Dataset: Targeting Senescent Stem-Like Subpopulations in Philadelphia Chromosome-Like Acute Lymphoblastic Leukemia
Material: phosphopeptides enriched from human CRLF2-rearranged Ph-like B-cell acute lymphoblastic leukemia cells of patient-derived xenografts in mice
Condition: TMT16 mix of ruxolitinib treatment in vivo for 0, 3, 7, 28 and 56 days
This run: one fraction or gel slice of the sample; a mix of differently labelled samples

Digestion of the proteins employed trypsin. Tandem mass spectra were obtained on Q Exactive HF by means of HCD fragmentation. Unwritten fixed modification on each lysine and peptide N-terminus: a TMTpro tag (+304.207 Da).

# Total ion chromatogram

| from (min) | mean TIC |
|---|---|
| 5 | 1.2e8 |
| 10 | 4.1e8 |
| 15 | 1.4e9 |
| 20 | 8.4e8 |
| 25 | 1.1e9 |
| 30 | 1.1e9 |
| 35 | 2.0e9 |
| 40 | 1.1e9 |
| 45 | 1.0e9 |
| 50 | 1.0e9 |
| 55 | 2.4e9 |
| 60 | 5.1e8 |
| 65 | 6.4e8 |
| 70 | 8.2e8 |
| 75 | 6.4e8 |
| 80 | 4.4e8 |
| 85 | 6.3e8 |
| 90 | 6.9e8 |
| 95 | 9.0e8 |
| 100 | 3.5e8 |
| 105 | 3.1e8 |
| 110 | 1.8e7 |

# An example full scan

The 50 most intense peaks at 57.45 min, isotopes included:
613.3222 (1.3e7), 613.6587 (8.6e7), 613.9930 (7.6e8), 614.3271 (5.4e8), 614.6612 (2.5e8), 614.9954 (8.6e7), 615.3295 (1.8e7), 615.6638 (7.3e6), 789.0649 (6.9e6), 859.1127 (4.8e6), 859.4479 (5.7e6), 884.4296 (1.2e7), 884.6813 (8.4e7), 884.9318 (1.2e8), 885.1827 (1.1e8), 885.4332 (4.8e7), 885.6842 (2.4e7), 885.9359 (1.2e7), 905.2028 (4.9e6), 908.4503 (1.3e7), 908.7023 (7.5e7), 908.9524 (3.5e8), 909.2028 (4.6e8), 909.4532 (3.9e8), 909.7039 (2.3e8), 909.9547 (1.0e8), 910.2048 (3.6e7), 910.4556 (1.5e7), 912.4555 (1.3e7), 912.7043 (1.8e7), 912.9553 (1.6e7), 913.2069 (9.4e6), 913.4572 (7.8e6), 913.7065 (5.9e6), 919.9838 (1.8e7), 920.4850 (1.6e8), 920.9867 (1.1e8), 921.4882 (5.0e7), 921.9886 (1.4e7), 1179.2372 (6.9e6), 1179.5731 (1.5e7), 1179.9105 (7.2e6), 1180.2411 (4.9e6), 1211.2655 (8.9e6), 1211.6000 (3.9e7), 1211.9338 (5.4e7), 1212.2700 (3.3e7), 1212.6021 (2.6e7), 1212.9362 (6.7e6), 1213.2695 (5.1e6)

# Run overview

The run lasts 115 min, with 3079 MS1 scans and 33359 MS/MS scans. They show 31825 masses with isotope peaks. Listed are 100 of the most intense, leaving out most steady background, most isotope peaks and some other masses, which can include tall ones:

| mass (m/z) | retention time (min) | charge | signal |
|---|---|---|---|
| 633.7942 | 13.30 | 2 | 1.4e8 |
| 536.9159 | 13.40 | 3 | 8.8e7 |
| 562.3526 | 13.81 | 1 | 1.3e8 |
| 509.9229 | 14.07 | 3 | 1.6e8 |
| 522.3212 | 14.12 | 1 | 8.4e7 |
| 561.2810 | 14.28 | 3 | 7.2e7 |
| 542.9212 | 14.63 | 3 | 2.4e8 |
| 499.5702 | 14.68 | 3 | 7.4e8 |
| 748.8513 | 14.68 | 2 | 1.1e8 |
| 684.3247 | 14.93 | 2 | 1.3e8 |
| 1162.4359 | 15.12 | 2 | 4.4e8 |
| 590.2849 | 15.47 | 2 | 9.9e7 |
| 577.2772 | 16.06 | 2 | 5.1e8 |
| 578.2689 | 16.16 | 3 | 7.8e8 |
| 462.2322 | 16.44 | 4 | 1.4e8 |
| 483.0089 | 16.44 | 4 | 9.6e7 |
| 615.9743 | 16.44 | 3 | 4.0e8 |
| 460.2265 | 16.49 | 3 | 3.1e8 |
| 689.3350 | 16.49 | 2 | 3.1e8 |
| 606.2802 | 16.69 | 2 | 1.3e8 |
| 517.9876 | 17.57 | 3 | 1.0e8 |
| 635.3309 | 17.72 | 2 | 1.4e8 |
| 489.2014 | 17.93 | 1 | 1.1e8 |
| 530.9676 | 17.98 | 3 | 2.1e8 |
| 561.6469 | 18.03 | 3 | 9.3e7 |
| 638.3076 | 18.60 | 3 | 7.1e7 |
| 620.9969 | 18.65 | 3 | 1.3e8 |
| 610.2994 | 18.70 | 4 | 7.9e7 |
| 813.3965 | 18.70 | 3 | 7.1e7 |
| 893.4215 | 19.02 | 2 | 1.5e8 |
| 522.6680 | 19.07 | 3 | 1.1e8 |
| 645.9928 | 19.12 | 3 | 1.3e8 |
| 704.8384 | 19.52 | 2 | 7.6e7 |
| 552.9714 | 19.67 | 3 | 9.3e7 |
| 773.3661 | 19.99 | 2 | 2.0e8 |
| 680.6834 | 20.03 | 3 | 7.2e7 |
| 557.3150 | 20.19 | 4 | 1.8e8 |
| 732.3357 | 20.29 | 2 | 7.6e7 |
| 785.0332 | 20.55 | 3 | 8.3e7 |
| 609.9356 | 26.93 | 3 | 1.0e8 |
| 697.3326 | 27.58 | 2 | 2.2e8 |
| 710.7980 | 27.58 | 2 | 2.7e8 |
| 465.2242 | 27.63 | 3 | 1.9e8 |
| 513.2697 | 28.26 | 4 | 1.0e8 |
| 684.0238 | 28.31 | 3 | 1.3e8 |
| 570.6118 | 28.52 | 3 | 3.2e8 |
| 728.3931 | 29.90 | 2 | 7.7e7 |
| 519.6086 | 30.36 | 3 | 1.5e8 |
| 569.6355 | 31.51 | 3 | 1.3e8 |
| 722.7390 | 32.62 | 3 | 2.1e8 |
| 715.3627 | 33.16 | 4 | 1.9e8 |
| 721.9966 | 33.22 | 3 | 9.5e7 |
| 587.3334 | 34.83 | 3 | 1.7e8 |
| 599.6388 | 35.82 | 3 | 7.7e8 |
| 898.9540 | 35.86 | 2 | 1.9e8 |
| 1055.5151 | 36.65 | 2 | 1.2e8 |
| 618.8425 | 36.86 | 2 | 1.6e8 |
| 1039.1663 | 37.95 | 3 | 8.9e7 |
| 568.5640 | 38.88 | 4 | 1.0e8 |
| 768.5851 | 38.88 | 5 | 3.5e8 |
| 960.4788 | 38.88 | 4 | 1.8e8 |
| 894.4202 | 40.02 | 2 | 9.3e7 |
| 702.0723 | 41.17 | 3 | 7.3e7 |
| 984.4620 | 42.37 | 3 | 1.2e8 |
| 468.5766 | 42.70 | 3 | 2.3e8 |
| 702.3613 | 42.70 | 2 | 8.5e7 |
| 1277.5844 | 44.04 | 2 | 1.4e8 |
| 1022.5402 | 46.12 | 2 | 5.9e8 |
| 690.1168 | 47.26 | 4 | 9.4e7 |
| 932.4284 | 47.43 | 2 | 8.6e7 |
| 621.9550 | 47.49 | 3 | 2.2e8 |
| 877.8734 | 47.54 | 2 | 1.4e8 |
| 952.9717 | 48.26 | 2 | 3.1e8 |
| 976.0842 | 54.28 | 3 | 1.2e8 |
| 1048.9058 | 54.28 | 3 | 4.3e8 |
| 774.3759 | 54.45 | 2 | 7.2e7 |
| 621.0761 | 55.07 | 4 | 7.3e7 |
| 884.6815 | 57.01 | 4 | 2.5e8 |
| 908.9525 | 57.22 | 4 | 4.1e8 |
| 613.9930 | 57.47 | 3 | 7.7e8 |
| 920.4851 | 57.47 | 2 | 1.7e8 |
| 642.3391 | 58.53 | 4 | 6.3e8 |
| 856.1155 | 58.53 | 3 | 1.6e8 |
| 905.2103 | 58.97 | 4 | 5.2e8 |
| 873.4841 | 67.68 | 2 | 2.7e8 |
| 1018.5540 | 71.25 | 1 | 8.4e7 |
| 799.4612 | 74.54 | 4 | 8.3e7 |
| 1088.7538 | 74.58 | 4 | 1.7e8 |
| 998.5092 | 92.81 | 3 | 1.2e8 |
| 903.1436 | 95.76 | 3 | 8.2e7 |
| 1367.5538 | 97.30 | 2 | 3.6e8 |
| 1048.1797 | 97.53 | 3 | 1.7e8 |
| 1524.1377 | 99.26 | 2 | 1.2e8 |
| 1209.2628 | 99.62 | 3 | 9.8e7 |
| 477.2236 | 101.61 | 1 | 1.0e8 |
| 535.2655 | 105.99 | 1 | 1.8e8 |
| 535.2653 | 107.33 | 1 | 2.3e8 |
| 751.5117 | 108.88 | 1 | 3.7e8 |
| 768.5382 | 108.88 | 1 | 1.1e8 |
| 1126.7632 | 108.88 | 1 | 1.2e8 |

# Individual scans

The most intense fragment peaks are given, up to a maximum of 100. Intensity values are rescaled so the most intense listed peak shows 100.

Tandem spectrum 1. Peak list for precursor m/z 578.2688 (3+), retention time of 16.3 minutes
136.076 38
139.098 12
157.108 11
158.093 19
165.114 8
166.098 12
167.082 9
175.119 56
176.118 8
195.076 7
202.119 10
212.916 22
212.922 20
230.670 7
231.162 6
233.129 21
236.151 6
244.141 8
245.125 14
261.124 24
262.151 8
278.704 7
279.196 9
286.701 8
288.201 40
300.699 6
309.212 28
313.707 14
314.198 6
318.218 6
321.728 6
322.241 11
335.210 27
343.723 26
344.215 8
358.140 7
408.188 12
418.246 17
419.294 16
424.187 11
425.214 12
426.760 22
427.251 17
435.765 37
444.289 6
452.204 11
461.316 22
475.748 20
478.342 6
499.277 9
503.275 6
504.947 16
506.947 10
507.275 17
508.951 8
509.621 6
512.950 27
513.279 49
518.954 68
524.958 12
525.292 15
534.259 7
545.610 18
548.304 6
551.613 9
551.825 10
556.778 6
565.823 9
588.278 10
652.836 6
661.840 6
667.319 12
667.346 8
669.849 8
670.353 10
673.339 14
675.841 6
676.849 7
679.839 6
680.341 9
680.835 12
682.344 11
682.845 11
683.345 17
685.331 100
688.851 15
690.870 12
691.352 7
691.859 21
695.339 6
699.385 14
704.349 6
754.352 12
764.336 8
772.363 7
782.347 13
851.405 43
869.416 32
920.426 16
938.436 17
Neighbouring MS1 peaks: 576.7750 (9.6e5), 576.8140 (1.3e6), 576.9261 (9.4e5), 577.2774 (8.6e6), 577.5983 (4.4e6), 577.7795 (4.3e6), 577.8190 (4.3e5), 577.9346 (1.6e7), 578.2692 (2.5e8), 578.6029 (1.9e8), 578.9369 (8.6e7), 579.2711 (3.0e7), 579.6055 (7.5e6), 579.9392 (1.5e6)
Marked peaks: y1 (175.119); y2 (262.151); y3 (425.214); y4 (588.278); y5 (685.331); b1 (461.316); b1++ (231.162); b2++ (309.212); y1-H2O (157.108); y1-NH3 (158.093); y2-H2O (244.141); y2-NH3 (245.125); y3-NH3 (408.188); y5-H2O (667.319); y6-H3PO4 (754.352); y7-H3PO4 (851.405); b2-NH3++ (300.699); b3-H3PO4++ (343.723); b5-H3PO4++ (475.748); parent-H3PO4+++ (545.610); PYY internal (424.187); immonium Y (136.076)
Best hit: RRS[Phospho]PS[Phospho]PYYSR [high]

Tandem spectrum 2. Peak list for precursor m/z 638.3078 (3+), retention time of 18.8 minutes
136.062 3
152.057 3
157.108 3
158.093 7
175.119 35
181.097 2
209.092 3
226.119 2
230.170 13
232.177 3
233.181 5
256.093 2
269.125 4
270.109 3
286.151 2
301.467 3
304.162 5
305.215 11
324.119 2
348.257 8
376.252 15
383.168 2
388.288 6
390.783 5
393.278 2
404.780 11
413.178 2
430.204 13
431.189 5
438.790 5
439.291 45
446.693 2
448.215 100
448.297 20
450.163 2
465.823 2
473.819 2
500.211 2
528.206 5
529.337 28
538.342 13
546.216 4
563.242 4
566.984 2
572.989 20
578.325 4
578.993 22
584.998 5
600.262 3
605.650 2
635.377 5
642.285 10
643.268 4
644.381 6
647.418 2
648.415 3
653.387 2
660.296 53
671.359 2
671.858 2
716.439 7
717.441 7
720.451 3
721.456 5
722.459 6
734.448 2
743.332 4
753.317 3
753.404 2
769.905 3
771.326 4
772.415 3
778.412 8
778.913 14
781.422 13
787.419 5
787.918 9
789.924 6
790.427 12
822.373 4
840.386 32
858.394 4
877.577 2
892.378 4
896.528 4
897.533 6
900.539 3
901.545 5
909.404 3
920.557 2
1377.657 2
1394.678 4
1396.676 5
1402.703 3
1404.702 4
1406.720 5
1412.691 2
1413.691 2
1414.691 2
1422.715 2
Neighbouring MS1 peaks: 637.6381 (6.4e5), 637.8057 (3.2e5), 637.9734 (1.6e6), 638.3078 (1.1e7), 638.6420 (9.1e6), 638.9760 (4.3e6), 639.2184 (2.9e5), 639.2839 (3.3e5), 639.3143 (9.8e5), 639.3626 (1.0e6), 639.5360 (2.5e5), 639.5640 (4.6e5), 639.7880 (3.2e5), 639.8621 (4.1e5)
Marked peaks: y1 (175.119); y2 (304.162); y4 (448.215); y5 (563.242); y6 (660.296); b1 (376.252); b2++ (404.780); y1-H2O (157.108); y1-NH3 (158.093); y2-H2O (286.151); y4-H2O (430.204); y4-NH3 (431.189); y5-NH3 (546.216); y6-H2O (642.285); y6-NH3 (643.268); y7-H3PO4 (743.332); y8-H3PO4 (840.386); b3-H3PO4 (877.577); b3-H3PO4++ (439.291); b5-H3PO4++ (578.325); a1 (348.257); parent-H3PO4+++ (605.650); PDG internal (270.109); cleaved tag (305.215)
Best hit: AKS[Phospho]PT[Phospho]PDGSER [high]

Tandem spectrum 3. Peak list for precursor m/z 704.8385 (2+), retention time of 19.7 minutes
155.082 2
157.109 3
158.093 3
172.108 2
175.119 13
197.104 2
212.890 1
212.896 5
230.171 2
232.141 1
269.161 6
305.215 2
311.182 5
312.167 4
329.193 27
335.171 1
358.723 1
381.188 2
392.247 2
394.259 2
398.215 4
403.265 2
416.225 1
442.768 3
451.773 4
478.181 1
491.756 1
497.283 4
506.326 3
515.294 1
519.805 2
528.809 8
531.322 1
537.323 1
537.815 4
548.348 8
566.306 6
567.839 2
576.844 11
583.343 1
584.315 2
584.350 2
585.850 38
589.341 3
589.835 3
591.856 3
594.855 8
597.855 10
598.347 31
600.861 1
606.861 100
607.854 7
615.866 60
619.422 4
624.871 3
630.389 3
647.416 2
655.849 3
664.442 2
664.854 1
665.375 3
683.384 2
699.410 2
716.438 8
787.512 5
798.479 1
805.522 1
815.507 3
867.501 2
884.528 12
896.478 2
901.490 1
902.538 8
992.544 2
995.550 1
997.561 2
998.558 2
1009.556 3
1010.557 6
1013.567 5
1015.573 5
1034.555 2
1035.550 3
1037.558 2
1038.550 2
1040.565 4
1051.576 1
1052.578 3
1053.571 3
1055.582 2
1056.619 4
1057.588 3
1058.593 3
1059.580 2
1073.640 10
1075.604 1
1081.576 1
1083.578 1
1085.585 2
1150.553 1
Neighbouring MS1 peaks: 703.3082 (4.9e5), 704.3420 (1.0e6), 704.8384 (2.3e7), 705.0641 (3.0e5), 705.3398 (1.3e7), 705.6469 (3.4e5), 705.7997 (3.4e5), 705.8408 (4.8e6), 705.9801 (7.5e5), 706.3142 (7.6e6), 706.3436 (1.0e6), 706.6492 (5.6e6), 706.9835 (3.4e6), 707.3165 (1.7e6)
Marked peaks: y1 (175.119); y2 (232.141); y3 (329.193); b1 (392.247); b2 (548.348); b3 (647.416); y1-H2O (157.109); y1-NH3 (158.093); y3-H2O (311.182); y3-NH3 (312.167); y4-H3PO4 (398.215); y4-H2O (478.181); y5-H3PO4 (497.283); b2-NH3 (531.322); b3-NH3 (630.389); b4-H3PO4 (716.438); b4-H3PO4++ (358.723); b5-H3PO4 (815.507); b6-H3PO4++ (491.756); a3 (619.422); parent-H3PO4++ (655.849); cleaved tag (305.215)
Best hit: SRVS[Phospho]VS[Phospho]PGR [high]

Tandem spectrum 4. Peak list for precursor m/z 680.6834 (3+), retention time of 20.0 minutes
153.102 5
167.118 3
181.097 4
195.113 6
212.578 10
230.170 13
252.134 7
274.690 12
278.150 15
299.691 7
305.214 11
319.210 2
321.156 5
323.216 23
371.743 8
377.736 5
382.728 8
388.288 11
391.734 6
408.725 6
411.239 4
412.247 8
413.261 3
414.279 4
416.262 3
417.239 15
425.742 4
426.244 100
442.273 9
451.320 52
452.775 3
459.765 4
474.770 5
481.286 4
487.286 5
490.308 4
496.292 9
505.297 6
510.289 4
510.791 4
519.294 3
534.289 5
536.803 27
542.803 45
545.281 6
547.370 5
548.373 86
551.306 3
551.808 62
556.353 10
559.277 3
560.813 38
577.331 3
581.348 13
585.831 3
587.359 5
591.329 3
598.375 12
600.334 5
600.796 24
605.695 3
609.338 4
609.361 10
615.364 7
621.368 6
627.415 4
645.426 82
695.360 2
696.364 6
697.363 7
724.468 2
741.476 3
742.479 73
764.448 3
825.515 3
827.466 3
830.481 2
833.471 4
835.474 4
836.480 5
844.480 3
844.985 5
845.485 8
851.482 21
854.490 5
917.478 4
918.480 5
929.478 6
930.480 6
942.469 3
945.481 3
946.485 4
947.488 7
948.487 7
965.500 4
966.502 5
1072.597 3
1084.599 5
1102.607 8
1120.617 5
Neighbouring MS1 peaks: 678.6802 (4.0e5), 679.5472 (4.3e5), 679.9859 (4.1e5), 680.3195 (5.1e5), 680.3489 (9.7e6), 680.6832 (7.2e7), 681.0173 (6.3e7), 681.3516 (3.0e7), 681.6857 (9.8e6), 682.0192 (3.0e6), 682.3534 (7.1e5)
Marked peaks: y1 (451.320); y2 (548.373); y2++ (274.690); y3 (645.426); y3++ (323.216); y4 (742.479); y4++ (371.743); b1 (442.273); b2 (598.375); b2++ (299.691); b4++ (391.734); b7++ (559.277); y3-H2O (627.415); y4-H2O (724.468); y5-H3PO4 (825.515); y5-H3PO4++ (413.261); b2-NH3 (581.348); b4-H2O (764.448); b4-H2O++ (382.728); b5-H3PO4 (851.482); b5-H3PO4++ (426.244); b6-H3PO4++ (474.770); b7-H3PO4++ (510.289); b8-H3PO4++ (600.796); a1 (414.279); PP-CO internal (167.118); PP internal (195.113); cleaved tag (305.214); b7-H3PO4++ isotope (510.791)
Best hit: HRPSS[Phospho]PAT[Phospho]PPPK [fairly high]; or HRPS[Phospho]SPAT[Phospho]PPPK [very low]
The peaks do not settle the modification site.

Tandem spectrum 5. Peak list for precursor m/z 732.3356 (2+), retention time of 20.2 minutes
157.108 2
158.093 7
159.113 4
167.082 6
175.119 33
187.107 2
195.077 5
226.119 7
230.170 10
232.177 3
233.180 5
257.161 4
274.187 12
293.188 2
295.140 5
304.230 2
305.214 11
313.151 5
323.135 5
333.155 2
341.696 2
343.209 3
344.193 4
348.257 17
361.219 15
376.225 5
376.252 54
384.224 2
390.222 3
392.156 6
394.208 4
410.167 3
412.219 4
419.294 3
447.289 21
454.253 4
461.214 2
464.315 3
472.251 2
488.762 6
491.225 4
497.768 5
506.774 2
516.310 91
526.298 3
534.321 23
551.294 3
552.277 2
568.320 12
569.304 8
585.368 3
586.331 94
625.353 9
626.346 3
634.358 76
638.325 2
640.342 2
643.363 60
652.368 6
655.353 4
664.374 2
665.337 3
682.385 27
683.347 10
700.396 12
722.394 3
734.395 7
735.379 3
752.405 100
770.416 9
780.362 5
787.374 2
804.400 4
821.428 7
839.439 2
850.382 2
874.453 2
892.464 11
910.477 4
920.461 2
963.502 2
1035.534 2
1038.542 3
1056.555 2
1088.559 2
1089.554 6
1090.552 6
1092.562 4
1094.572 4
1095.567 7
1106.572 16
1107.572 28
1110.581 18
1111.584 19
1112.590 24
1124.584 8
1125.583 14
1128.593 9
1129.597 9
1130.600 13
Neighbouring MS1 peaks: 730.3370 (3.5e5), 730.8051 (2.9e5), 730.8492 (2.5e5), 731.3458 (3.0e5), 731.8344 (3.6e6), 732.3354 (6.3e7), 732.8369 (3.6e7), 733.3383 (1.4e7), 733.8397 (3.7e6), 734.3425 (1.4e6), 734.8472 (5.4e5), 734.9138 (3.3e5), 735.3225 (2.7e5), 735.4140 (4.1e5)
Marked peaks: y1 (175.119); y2 (274.187); y3 (361.219); y5 (586.331); y7 (850.382); b1 (376.252); b2 (447.289); y1-H2O (157.108); y1-NH3 (158.093); y2-NH3 (257.161); y3-H2O (343.209); y3-NH3 (344.193); y4-NH3 (472.251); y5-H2O (568.320); y5-NH3 (569.304); y6-H3PO4 (655.353); y7-H3PO4 (752.405); b3-H3PO4 (516.310); b5-H3PO4 (780.362); a1 (348.257); a2 (419.294); parent-H3PO4++ (683.347); SV-CO internal (159.113); SV internal (187.107); PQ internal (226.119); PQS-H2O internal (295.140); PQS internal (313.151); PQSV internal (412.219); cleaved tag (305.214)
Best hit: AAS[Phospho]PS[Phospho]PQSVR [high]

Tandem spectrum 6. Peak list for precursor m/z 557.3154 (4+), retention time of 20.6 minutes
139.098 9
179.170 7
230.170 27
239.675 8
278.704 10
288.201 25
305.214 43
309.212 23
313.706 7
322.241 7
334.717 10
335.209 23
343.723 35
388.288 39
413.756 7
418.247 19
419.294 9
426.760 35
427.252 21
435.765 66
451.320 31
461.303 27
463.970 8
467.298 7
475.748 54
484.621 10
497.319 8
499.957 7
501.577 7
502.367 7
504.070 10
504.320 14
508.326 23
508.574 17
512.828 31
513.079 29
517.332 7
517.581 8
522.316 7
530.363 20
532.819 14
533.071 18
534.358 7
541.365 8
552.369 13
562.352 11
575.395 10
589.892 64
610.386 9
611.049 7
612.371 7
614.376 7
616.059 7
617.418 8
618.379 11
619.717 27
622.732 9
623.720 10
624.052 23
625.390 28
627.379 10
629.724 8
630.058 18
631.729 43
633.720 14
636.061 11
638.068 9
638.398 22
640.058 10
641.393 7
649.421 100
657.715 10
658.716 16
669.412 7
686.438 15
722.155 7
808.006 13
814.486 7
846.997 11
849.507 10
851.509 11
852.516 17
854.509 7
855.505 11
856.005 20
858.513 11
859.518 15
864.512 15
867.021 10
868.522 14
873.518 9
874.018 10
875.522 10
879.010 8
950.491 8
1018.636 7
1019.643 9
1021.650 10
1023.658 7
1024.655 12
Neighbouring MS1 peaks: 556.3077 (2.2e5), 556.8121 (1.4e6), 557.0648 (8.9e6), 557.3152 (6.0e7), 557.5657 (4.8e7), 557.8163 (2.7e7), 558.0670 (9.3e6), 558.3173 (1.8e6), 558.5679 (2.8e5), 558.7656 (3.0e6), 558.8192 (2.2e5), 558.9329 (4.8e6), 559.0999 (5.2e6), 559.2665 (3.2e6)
Marked peaks: y1 (451.320); y2 (552.369); y3 (649.421); y4++ (541.365); y5++ (589.892); b2 (617.418); b2++ (309.212); y2-H2O (534.358); b3-H3PO4 (686.438); b3-H3PO4++ (343.723); b5-H3PO4 (950.491); b5-H3PO4++ (475.748); parent-H3PO4++++ (532.819); cleaved tag (305.214); parent-H3PO4++++ isotope (533.071)
Best hit: RRS[Phospho]PS[Phospho]PKPTK [high]

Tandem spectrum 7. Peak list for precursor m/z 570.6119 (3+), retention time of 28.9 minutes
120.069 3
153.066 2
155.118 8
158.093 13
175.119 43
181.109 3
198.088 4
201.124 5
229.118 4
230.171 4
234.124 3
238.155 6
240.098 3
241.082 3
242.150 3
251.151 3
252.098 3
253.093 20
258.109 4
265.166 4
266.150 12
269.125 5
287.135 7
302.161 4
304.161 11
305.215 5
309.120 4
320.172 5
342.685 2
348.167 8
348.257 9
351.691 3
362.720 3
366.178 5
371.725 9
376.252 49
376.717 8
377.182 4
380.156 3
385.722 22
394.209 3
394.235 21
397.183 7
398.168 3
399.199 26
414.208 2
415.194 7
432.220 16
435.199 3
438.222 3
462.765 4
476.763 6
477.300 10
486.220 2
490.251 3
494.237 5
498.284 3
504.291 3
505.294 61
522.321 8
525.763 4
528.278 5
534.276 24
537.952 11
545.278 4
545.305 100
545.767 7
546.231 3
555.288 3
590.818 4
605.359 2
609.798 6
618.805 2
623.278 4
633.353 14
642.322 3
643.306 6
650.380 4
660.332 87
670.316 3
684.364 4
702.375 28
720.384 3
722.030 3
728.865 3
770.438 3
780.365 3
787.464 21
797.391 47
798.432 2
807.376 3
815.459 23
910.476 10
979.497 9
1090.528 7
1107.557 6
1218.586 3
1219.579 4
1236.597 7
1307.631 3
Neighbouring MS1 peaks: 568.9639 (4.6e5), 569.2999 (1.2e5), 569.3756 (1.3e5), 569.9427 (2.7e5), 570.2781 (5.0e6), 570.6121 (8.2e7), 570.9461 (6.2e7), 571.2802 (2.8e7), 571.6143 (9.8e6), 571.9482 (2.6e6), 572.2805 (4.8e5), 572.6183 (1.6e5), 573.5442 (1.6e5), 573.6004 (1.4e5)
Marked peaks: y1 (175.119); y2 (304.161); y3 (432.220); y4 (545.305); y5 (660.332); y6 (797.391); y6++ (399.199); y7 (910.476); b1 (376.252); b2 (505.294); b3 (633.353); y1-NH3 (158.093); y2-NH3 (287.135); y3-H2O (414.208); y3-NH3 (415.194); y4-NH3 (528.278); y5-H2O (642.322); y5-NH3 (643.306); y6-NH3 (780.365); y8-H3PO4 (979.497); y8-H3PO4++ (490.251); y9-H3PO4 (1107.557); y10-H3PO4 (1236.597); y10-H3PO4++ (618.805); b4-H3PO4 (702.375); b5-H3PO4 (815.459); b6-H3PO4++ (476.763); b7-H3PO4++ (534.276); b8-H3PO4++ (590.818); a1 (348.257); a2 (477.300); a3 (605.359); parent-H3PO4+++ (537.952); DL-CO internal (201.124); DL internal (229.118); EQ-H2O internal (240.098); LQ internal (242.150); LH internal (251.151); HD internal (253.093); EQ internal (258.109); LHD internal (366.178); DLQE internal (486.220); HDLQ internal (494.237); cleaved tag (305.215)
Best hit: AEQS[Phospho]LHDLQER [high]

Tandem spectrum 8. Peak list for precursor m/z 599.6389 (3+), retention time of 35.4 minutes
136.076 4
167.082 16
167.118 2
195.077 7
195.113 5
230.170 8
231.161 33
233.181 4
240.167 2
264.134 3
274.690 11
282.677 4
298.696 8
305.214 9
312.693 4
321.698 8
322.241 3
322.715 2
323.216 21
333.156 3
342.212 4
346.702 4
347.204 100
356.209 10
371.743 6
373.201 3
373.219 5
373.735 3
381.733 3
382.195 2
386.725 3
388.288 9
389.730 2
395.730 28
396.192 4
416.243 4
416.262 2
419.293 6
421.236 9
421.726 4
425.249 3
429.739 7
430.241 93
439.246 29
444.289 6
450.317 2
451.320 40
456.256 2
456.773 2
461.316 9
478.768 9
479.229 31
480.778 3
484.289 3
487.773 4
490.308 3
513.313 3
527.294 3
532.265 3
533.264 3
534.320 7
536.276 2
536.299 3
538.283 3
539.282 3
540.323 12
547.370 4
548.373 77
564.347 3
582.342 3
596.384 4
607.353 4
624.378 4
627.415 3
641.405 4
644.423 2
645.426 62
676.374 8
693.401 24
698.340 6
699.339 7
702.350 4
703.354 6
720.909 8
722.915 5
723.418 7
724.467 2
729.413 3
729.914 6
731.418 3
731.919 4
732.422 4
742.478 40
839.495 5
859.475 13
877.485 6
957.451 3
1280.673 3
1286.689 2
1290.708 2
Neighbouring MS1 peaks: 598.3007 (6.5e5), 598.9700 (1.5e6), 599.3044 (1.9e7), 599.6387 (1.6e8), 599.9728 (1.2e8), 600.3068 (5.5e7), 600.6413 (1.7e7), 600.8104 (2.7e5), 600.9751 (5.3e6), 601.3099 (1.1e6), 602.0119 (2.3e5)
Marked peaks: y1 (451.320); y2 (548.373); y2++ (274.690); y3 (645.426); y3++ (323.216); y4 (742.478); y4++ (371.743); b1 (461.316); b1++ (231.161); b2 (624.378); b2++ (312.693); b3++ (396.192); y3-H2O (627.415); y4-H2O (724.467); y7-H3PO4++ (538.283); b2-NH3 (607.353); b3-H3PO4 (693.401); b3-H3PO4++ (347.204); b4-H3PO4++ (395.730); b5-H3PO4 (957.451); b5-H3PO4++ (479.229); a2 (596.384); PP-CO internal (167.118); PP internal (195.113); immonium Y (136.076); cleaved tag (305.214)
Best hit: RYS[Phospho]PS[Phospho]PPPK [high]

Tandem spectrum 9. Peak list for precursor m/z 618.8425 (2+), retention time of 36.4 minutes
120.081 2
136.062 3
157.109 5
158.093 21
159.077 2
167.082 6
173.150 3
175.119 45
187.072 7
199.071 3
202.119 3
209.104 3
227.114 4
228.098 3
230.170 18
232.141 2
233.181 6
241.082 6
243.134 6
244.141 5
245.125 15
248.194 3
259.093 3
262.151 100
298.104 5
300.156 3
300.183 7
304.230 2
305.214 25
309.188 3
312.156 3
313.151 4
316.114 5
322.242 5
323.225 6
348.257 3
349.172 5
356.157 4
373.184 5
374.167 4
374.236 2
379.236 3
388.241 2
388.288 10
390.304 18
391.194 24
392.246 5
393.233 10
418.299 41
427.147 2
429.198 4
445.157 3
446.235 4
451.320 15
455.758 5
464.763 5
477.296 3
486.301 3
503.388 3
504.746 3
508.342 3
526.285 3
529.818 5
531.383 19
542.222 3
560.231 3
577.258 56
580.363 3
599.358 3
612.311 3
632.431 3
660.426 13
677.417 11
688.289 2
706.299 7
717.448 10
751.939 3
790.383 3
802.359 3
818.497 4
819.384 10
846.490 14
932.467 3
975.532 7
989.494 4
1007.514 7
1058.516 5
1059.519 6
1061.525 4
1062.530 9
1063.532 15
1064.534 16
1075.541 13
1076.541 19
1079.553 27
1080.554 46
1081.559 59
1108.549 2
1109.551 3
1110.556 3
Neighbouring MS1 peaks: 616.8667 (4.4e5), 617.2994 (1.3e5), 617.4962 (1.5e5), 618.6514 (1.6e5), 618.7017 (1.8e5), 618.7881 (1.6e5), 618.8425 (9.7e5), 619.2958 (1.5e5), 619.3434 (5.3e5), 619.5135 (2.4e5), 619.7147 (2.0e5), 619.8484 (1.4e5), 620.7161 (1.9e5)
Marked peaks: y1 (175.119); y2 (262.151); y3 (391.194); y5 (577.258); y6 (706.299); y7 (819.384); b1 (418.299); b2 (531.383); b3 (660.426); b4 (717.448); b5 (846.490); b6 (975.532); y1-H2O (157.109); y1-NH3 (158.093); y2-H2O (244.141); y2-NH3 (245.125); y3-H2O (373.184); y3-NH3 (374.167); y5-NH3 (560.231); y6-H2O (688.289); y7-NH3 (802.359); a1 (390.304); a2 (503.388); a3 (632.431); a5 (818.497); EG-CO internal (159.077); EG internal (187.072); EE-H2O internal (241.082); LE internal (243.134); EE internal (259.093); EGE-H2O internal (298.104); LEG internal (300.156); EGE internal (316.114); LEGE internal (429.198); EGEE internal (445.157); cleaved tag (305.214)
Best hit: LLEGEESR [high]

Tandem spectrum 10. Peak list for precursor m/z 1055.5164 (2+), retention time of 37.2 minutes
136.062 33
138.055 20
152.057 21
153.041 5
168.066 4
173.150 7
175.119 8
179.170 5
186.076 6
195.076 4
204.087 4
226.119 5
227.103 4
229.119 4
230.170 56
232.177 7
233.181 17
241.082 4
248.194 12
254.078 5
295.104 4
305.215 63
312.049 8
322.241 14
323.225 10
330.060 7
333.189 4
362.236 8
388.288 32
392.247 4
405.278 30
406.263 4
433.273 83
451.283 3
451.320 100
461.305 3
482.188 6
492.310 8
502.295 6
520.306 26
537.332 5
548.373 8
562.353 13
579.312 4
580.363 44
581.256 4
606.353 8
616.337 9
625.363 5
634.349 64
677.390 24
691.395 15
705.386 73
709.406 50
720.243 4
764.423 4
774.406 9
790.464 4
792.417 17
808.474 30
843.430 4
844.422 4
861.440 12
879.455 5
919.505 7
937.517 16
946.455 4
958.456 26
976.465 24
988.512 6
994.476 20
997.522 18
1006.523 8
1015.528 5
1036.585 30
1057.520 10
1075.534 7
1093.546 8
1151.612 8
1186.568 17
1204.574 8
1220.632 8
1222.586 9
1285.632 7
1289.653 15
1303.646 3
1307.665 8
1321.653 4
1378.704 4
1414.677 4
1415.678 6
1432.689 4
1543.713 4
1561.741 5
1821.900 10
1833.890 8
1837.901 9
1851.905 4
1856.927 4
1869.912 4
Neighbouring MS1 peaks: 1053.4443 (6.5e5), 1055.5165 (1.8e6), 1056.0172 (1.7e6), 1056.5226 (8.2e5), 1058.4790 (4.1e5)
Marked peaks: y1 (451.320); y2 (580.363); y3 (709.406); y4 (808.474); y5 (937.517); y6 (1036.585); y7 (1151.612); b1 (433.273); b2 (520.306); b3 (634.349); b4 (705.386); b5 (792.417); y2-H2O (562.353); y3-H2O (691.395); y4-H2O (790.464); y5-H2O (919.505); y8-H3PO4 (1220.632); y9-H3PO4 (1307.665); y10-H3PO4 (1378.704); b2-H2O (502.295); b3-H2O (616.337); b5-H2O (774.406); b6-H3PO4 (861.440); b7-H3PO4 (976.465); b8-H3PO4 (1075.534); b9-H3PO4 (1204.574); b10-H3PO4 (1303.646); b11-H3PO4 (1432.689); b12-H3PO4 (1561.741); a1 (405.278); a2 (492.310); a3 (606.353); a4 (677.390); a5 (764.423); parent-H3PO4++ (1006.523); VE internal (229.119); cleaved tag (305.215)
Best hit: QSNASS[Phospho]DVEVEEK [high]

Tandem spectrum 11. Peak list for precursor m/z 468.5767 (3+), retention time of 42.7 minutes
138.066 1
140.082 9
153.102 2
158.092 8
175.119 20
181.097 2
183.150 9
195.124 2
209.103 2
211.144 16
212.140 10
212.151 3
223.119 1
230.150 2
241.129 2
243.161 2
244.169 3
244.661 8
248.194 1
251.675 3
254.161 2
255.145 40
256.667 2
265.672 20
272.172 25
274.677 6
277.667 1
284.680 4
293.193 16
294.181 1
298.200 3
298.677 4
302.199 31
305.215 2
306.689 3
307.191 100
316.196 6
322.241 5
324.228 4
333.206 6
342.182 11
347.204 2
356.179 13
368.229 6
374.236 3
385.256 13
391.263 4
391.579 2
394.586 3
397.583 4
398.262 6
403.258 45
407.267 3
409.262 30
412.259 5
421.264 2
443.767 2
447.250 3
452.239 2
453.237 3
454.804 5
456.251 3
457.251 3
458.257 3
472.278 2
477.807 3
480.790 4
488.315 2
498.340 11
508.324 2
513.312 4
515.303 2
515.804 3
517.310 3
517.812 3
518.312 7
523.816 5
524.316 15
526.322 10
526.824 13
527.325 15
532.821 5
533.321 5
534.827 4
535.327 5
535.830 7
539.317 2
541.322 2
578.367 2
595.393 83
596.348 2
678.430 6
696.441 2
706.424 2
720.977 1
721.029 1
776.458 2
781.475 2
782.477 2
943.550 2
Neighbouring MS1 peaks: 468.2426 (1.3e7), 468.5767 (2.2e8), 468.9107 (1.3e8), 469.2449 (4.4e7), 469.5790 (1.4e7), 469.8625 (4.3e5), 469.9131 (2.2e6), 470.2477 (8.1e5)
Marked peaks: y1 (175.119); y2 (272.172); y3 (385.256); y4 (498.340); y5 (595.393); y5++ (298.200); y1-NH3 (158.092); y2-H2O (254.161); y2-NH3 (255.145); y3-NH3 (368.229); y5-NH3 (578.367); y6-H3PO4 (678.430); b2-H3PO4++ (265.672); b3-H3PO4++ (356.179); PLL internal (324.228); cleaved tag (305.215)
Best hit: S[Phospho]RT[Phospho]PLLPR [high]

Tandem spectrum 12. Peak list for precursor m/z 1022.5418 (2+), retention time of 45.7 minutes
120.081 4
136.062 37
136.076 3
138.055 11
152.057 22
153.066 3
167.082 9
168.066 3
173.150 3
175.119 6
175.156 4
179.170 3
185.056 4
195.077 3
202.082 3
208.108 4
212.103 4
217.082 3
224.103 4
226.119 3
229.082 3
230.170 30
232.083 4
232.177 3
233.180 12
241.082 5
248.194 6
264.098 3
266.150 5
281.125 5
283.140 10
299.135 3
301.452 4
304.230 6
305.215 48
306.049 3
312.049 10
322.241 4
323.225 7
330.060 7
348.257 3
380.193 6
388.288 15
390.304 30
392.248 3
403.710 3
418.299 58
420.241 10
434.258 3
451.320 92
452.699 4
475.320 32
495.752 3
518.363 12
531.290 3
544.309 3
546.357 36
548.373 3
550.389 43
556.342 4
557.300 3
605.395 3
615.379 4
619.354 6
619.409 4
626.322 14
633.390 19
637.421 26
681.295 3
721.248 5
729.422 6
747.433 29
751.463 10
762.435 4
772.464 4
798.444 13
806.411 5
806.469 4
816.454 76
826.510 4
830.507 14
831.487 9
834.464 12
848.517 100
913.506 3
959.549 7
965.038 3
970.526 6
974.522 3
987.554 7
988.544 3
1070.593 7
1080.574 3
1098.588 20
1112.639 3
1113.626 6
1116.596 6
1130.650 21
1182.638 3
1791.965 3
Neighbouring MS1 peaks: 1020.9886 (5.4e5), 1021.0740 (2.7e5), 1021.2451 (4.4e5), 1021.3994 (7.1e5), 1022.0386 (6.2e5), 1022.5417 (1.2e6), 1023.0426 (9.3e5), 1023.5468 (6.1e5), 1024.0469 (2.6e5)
Marked peaks: y1 (451.320); y2 (550.389); y3 (637.421); y4 (751.463); y5 (848.517); y8 (1130.650); b1 (418.299); b2 (475.320); b3 (546.357); b4 (633.390); b5 (747.433); y3-H2O (619.409); y5-H2O (830.507); y5-NH3 (831.487); y6-NH3 (959.549); y8-H2O (1112.639); y8-NH3 (1113.626); b4-H2O (615.379); b5-H2O (729.422); b6-H3PO4 (816.454); b7-H3PO4 (913.506); b8-H3PO4 (970.526); b9-H3PO4 (1098.588); a1 (390.304); a3 (518.363); a4 (605.395); SN internal (202.082); PN internal (212.103); QP internal (226.119); PNS-H2O internal (281.125); PGQ internal (283.140); PNS internal (299.135); PGQP internal (380.193); cleaved tag (305.215)
Best hit: LGASNS[Phospho]PGQPNSVK [high]

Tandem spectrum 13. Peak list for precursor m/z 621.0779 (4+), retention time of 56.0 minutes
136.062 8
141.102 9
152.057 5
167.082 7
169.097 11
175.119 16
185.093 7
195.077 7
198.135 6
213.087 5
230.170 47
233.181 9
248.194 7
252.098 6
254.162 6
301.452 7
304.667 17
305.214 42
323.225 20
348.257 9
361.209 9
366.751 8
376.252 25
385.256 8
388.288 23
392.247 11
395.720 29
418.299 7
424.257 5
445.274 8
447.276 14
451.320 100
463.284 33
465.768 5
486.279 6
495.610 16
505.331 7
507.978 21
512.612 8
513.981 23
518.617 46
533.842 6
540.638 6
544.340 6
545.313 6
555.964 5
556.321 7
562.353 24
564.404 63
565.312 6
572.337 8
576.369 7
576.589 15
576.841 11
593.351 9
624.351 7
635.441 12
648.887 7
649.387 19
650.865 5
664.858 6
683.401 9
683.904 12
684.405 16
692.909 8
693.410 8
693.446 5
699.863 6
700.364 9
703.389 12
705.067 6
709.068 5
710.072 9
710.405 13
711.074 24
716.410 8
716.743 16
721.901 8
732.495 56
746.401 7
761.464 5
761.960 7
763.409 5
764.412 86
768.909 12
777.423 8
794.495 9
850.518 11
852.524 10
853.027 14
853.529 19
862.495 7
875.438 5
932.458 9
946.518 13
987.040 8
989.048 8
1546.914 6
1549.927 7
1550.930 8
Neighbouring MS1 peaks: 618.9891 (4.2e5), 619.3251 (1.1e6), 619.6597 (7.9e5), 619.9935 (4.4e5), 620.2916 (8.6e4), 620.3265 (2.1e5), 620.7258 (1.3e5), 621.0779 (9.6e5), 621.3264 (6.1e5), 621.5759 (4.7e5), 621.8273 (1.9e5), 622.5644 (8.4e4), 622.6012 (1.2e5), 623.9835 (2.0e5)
Marked peaks: y1 (451.320); y2 (564.404); y3 (635.441); y4 (732.495); y4++ (366.751); b1 (376.252); b2 (463.284); b3 (562.353); b4 (649.387); b5 (764.412); b2-H2O (445.274); b3-H2O (544.340); b5-H2O (746.401); b7-H3PO4 (946.518); b10-H3PO4++ (664.858); a1 (348.257); cleaved tag (305.214)
Best hit: ASVSDLS[Phospho]PRERS[Phospho]PALK [high]

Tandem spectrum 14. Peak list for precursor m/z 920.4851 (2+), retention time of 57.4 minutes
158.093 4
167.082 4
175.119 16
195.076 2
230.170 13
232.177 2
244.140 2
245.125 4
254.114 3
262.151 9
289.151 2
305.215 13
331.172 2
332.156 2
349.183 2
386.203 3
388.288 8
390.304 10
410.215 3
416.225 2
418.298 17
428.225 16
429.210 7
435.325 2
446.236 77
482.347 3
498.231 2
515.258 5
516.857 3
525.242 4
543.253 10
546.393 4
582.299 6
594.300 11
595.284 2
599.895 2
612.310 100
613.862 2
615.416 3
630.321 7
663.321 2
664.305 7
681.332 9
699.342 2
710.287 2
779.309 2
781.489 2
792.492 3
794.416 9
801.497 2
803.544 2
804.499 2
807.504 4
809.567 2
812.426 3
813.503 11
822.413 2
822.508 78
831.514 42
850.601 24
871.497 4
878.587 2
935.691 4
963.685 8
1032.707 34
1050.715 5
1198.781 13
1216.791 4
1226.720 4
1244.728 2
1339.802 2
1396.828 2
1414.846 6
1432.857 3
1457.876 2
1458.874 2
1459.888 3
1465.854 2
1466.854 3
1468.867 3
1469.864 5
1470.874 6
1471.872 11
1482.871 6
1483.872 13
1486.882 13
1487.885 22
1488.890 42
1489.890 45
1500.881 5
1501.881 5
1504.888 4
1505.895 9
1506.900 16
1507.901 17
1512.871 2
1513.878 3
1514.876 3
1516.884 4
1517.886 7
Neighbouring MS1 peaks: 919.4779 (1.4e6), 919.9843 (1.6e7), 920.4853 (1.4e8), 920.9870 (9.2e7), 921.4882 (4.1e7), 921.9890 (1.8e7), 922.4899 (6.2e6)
Marked peaks: y1 (175.119); y2 (262.151); y3 (349.183); y4 (446.236); y6 (710.287); b1 (418.298); b2 (850.601); b3 (963.685); y1-NH3 (158.093); y2-H2O (244.140); y2-NH3 (245.125); y3-H2O (331.172); y3-NH3 (332.156); y4-H2O (428.225); y4-NH3 (429.210); y5-H3PO4 (515.258); y6-H3PO4 (612.310); y7-H3PO4 (779.309); b4-H3PO4 (1032.707); a1 (390.304); a3 (935.691); parent-H3PO4++ (871.497); cleaved tag (305.215)
Best hit: LKLS[Phospho]PS[Phospho]PSSR [high]

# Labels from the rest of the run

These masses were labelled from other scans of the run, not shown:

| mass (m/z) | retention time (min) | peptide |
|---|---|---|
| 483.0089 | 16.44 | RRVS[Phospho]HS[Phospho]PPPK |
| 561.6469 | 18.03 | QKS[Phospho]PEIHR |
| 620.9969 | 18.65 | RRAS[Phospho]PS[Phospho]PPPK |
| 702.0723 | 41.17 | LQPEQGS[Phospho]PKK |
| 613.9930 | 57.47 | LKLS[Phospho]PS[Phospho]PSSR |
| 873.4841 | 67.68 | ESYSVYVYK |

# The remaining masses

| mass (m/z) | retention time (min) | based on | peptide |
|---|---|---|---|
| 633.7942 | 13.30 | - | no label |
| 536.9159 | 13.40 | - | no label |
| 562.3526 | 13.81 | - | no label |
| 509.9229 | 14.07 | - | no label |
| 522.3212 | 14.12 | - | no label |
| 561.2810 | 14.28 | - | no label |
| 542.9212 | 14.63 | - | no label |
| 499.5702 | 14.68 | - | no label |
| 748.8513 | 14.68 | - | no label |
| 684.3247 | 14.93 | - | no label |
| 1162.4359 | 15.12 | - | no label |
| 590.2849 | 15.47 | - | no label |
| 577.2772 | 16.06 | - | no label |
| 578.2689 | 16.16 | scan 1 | RRS[Phospho]PS[Phospho]PYYSR |
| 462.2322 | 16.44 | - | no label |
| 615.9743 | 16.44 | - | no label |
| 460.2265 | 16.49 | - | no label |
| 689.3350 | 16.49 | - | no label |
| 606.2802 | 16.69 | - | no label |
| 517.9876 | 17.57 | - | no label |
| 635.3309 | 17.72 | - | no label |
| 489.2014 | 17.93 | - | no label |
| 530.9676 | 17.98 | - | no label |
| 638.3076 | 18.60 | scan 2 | AKS[Phospho]PT[Phospho]PDGSER |
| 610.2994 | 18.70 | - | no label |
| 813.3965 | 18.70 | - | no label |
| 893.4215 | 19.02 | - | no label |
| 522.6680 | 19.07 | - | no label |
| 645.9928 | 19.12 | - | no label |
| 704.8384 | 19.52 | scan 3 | SRVS[Phospho]VS[Phospho]PGR |
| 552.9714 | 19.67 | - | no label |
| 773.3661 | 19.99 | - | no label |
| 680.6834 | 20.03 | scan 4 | HRPSS[Phospho]PAT[Phospho]PPPK (site uncertain) |
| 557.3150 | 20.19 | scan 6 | RRS[Phospho]PS[Phospho]PKPTK |
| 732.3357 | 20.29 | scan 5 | AAS[Phospho]PS[Phospho]PQSVR |
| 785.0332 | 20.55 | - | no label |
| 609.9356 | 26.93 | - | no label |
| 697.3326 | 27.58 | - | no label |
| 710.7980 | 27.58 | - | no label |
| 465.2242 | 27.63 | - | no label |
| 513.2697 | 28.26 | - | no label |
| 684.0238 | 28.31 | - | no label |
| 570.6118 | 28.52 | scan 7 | AEQS[Phospho]LHDLQER |
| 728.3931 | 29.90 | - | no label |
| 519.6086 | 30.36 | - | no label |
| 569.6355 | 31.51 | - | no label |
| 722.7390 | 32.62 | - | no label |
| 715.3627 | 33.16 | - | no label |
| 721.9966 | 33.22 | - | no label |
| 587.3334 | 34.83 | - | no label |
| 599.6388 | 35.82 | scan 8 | RYS[Phospho]PS[Phospho]PPPK |
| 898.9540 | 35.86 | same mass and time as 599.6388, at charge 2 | RYS[Phospho]PS[Phospho]PPPK |
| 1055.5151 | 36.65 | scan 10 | QSNASS[Phospho]DVEVEEK |
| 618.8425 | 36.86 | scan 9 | LLEGEESR |
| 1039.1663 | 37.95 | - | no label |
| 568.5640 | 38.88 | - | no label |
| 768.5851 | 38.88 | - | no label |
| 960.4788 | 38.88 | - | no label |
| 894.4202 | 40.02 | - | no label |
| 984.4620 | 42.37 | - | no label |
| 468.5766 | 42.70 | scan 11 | S[Phospho]RT[Phospho]PLLPR |
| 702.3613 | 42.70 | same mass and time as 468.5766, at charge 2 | S[Phospho]RT[Phospho]PLLPR |
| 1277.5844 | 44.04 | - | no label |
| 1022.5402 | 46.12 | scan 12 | LGASNS[Phospho]PGQPNSVK |
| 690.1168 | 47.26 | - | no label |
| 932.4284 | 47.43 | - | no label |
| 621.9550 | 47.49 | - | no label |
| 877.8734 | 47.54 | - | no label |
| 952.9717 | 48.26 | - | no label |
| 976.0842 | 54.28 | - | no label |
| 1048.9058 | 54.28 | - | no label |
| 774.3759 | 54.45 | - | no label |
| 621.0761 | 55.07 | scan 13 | ASVSDLS[Phospho]PRERS[Phospho]PALK |
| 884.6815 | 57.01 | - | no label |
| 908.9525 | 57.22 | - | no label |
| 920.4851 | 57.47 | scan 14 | LKLS[Phospho]PS[Phospho]PSSR |
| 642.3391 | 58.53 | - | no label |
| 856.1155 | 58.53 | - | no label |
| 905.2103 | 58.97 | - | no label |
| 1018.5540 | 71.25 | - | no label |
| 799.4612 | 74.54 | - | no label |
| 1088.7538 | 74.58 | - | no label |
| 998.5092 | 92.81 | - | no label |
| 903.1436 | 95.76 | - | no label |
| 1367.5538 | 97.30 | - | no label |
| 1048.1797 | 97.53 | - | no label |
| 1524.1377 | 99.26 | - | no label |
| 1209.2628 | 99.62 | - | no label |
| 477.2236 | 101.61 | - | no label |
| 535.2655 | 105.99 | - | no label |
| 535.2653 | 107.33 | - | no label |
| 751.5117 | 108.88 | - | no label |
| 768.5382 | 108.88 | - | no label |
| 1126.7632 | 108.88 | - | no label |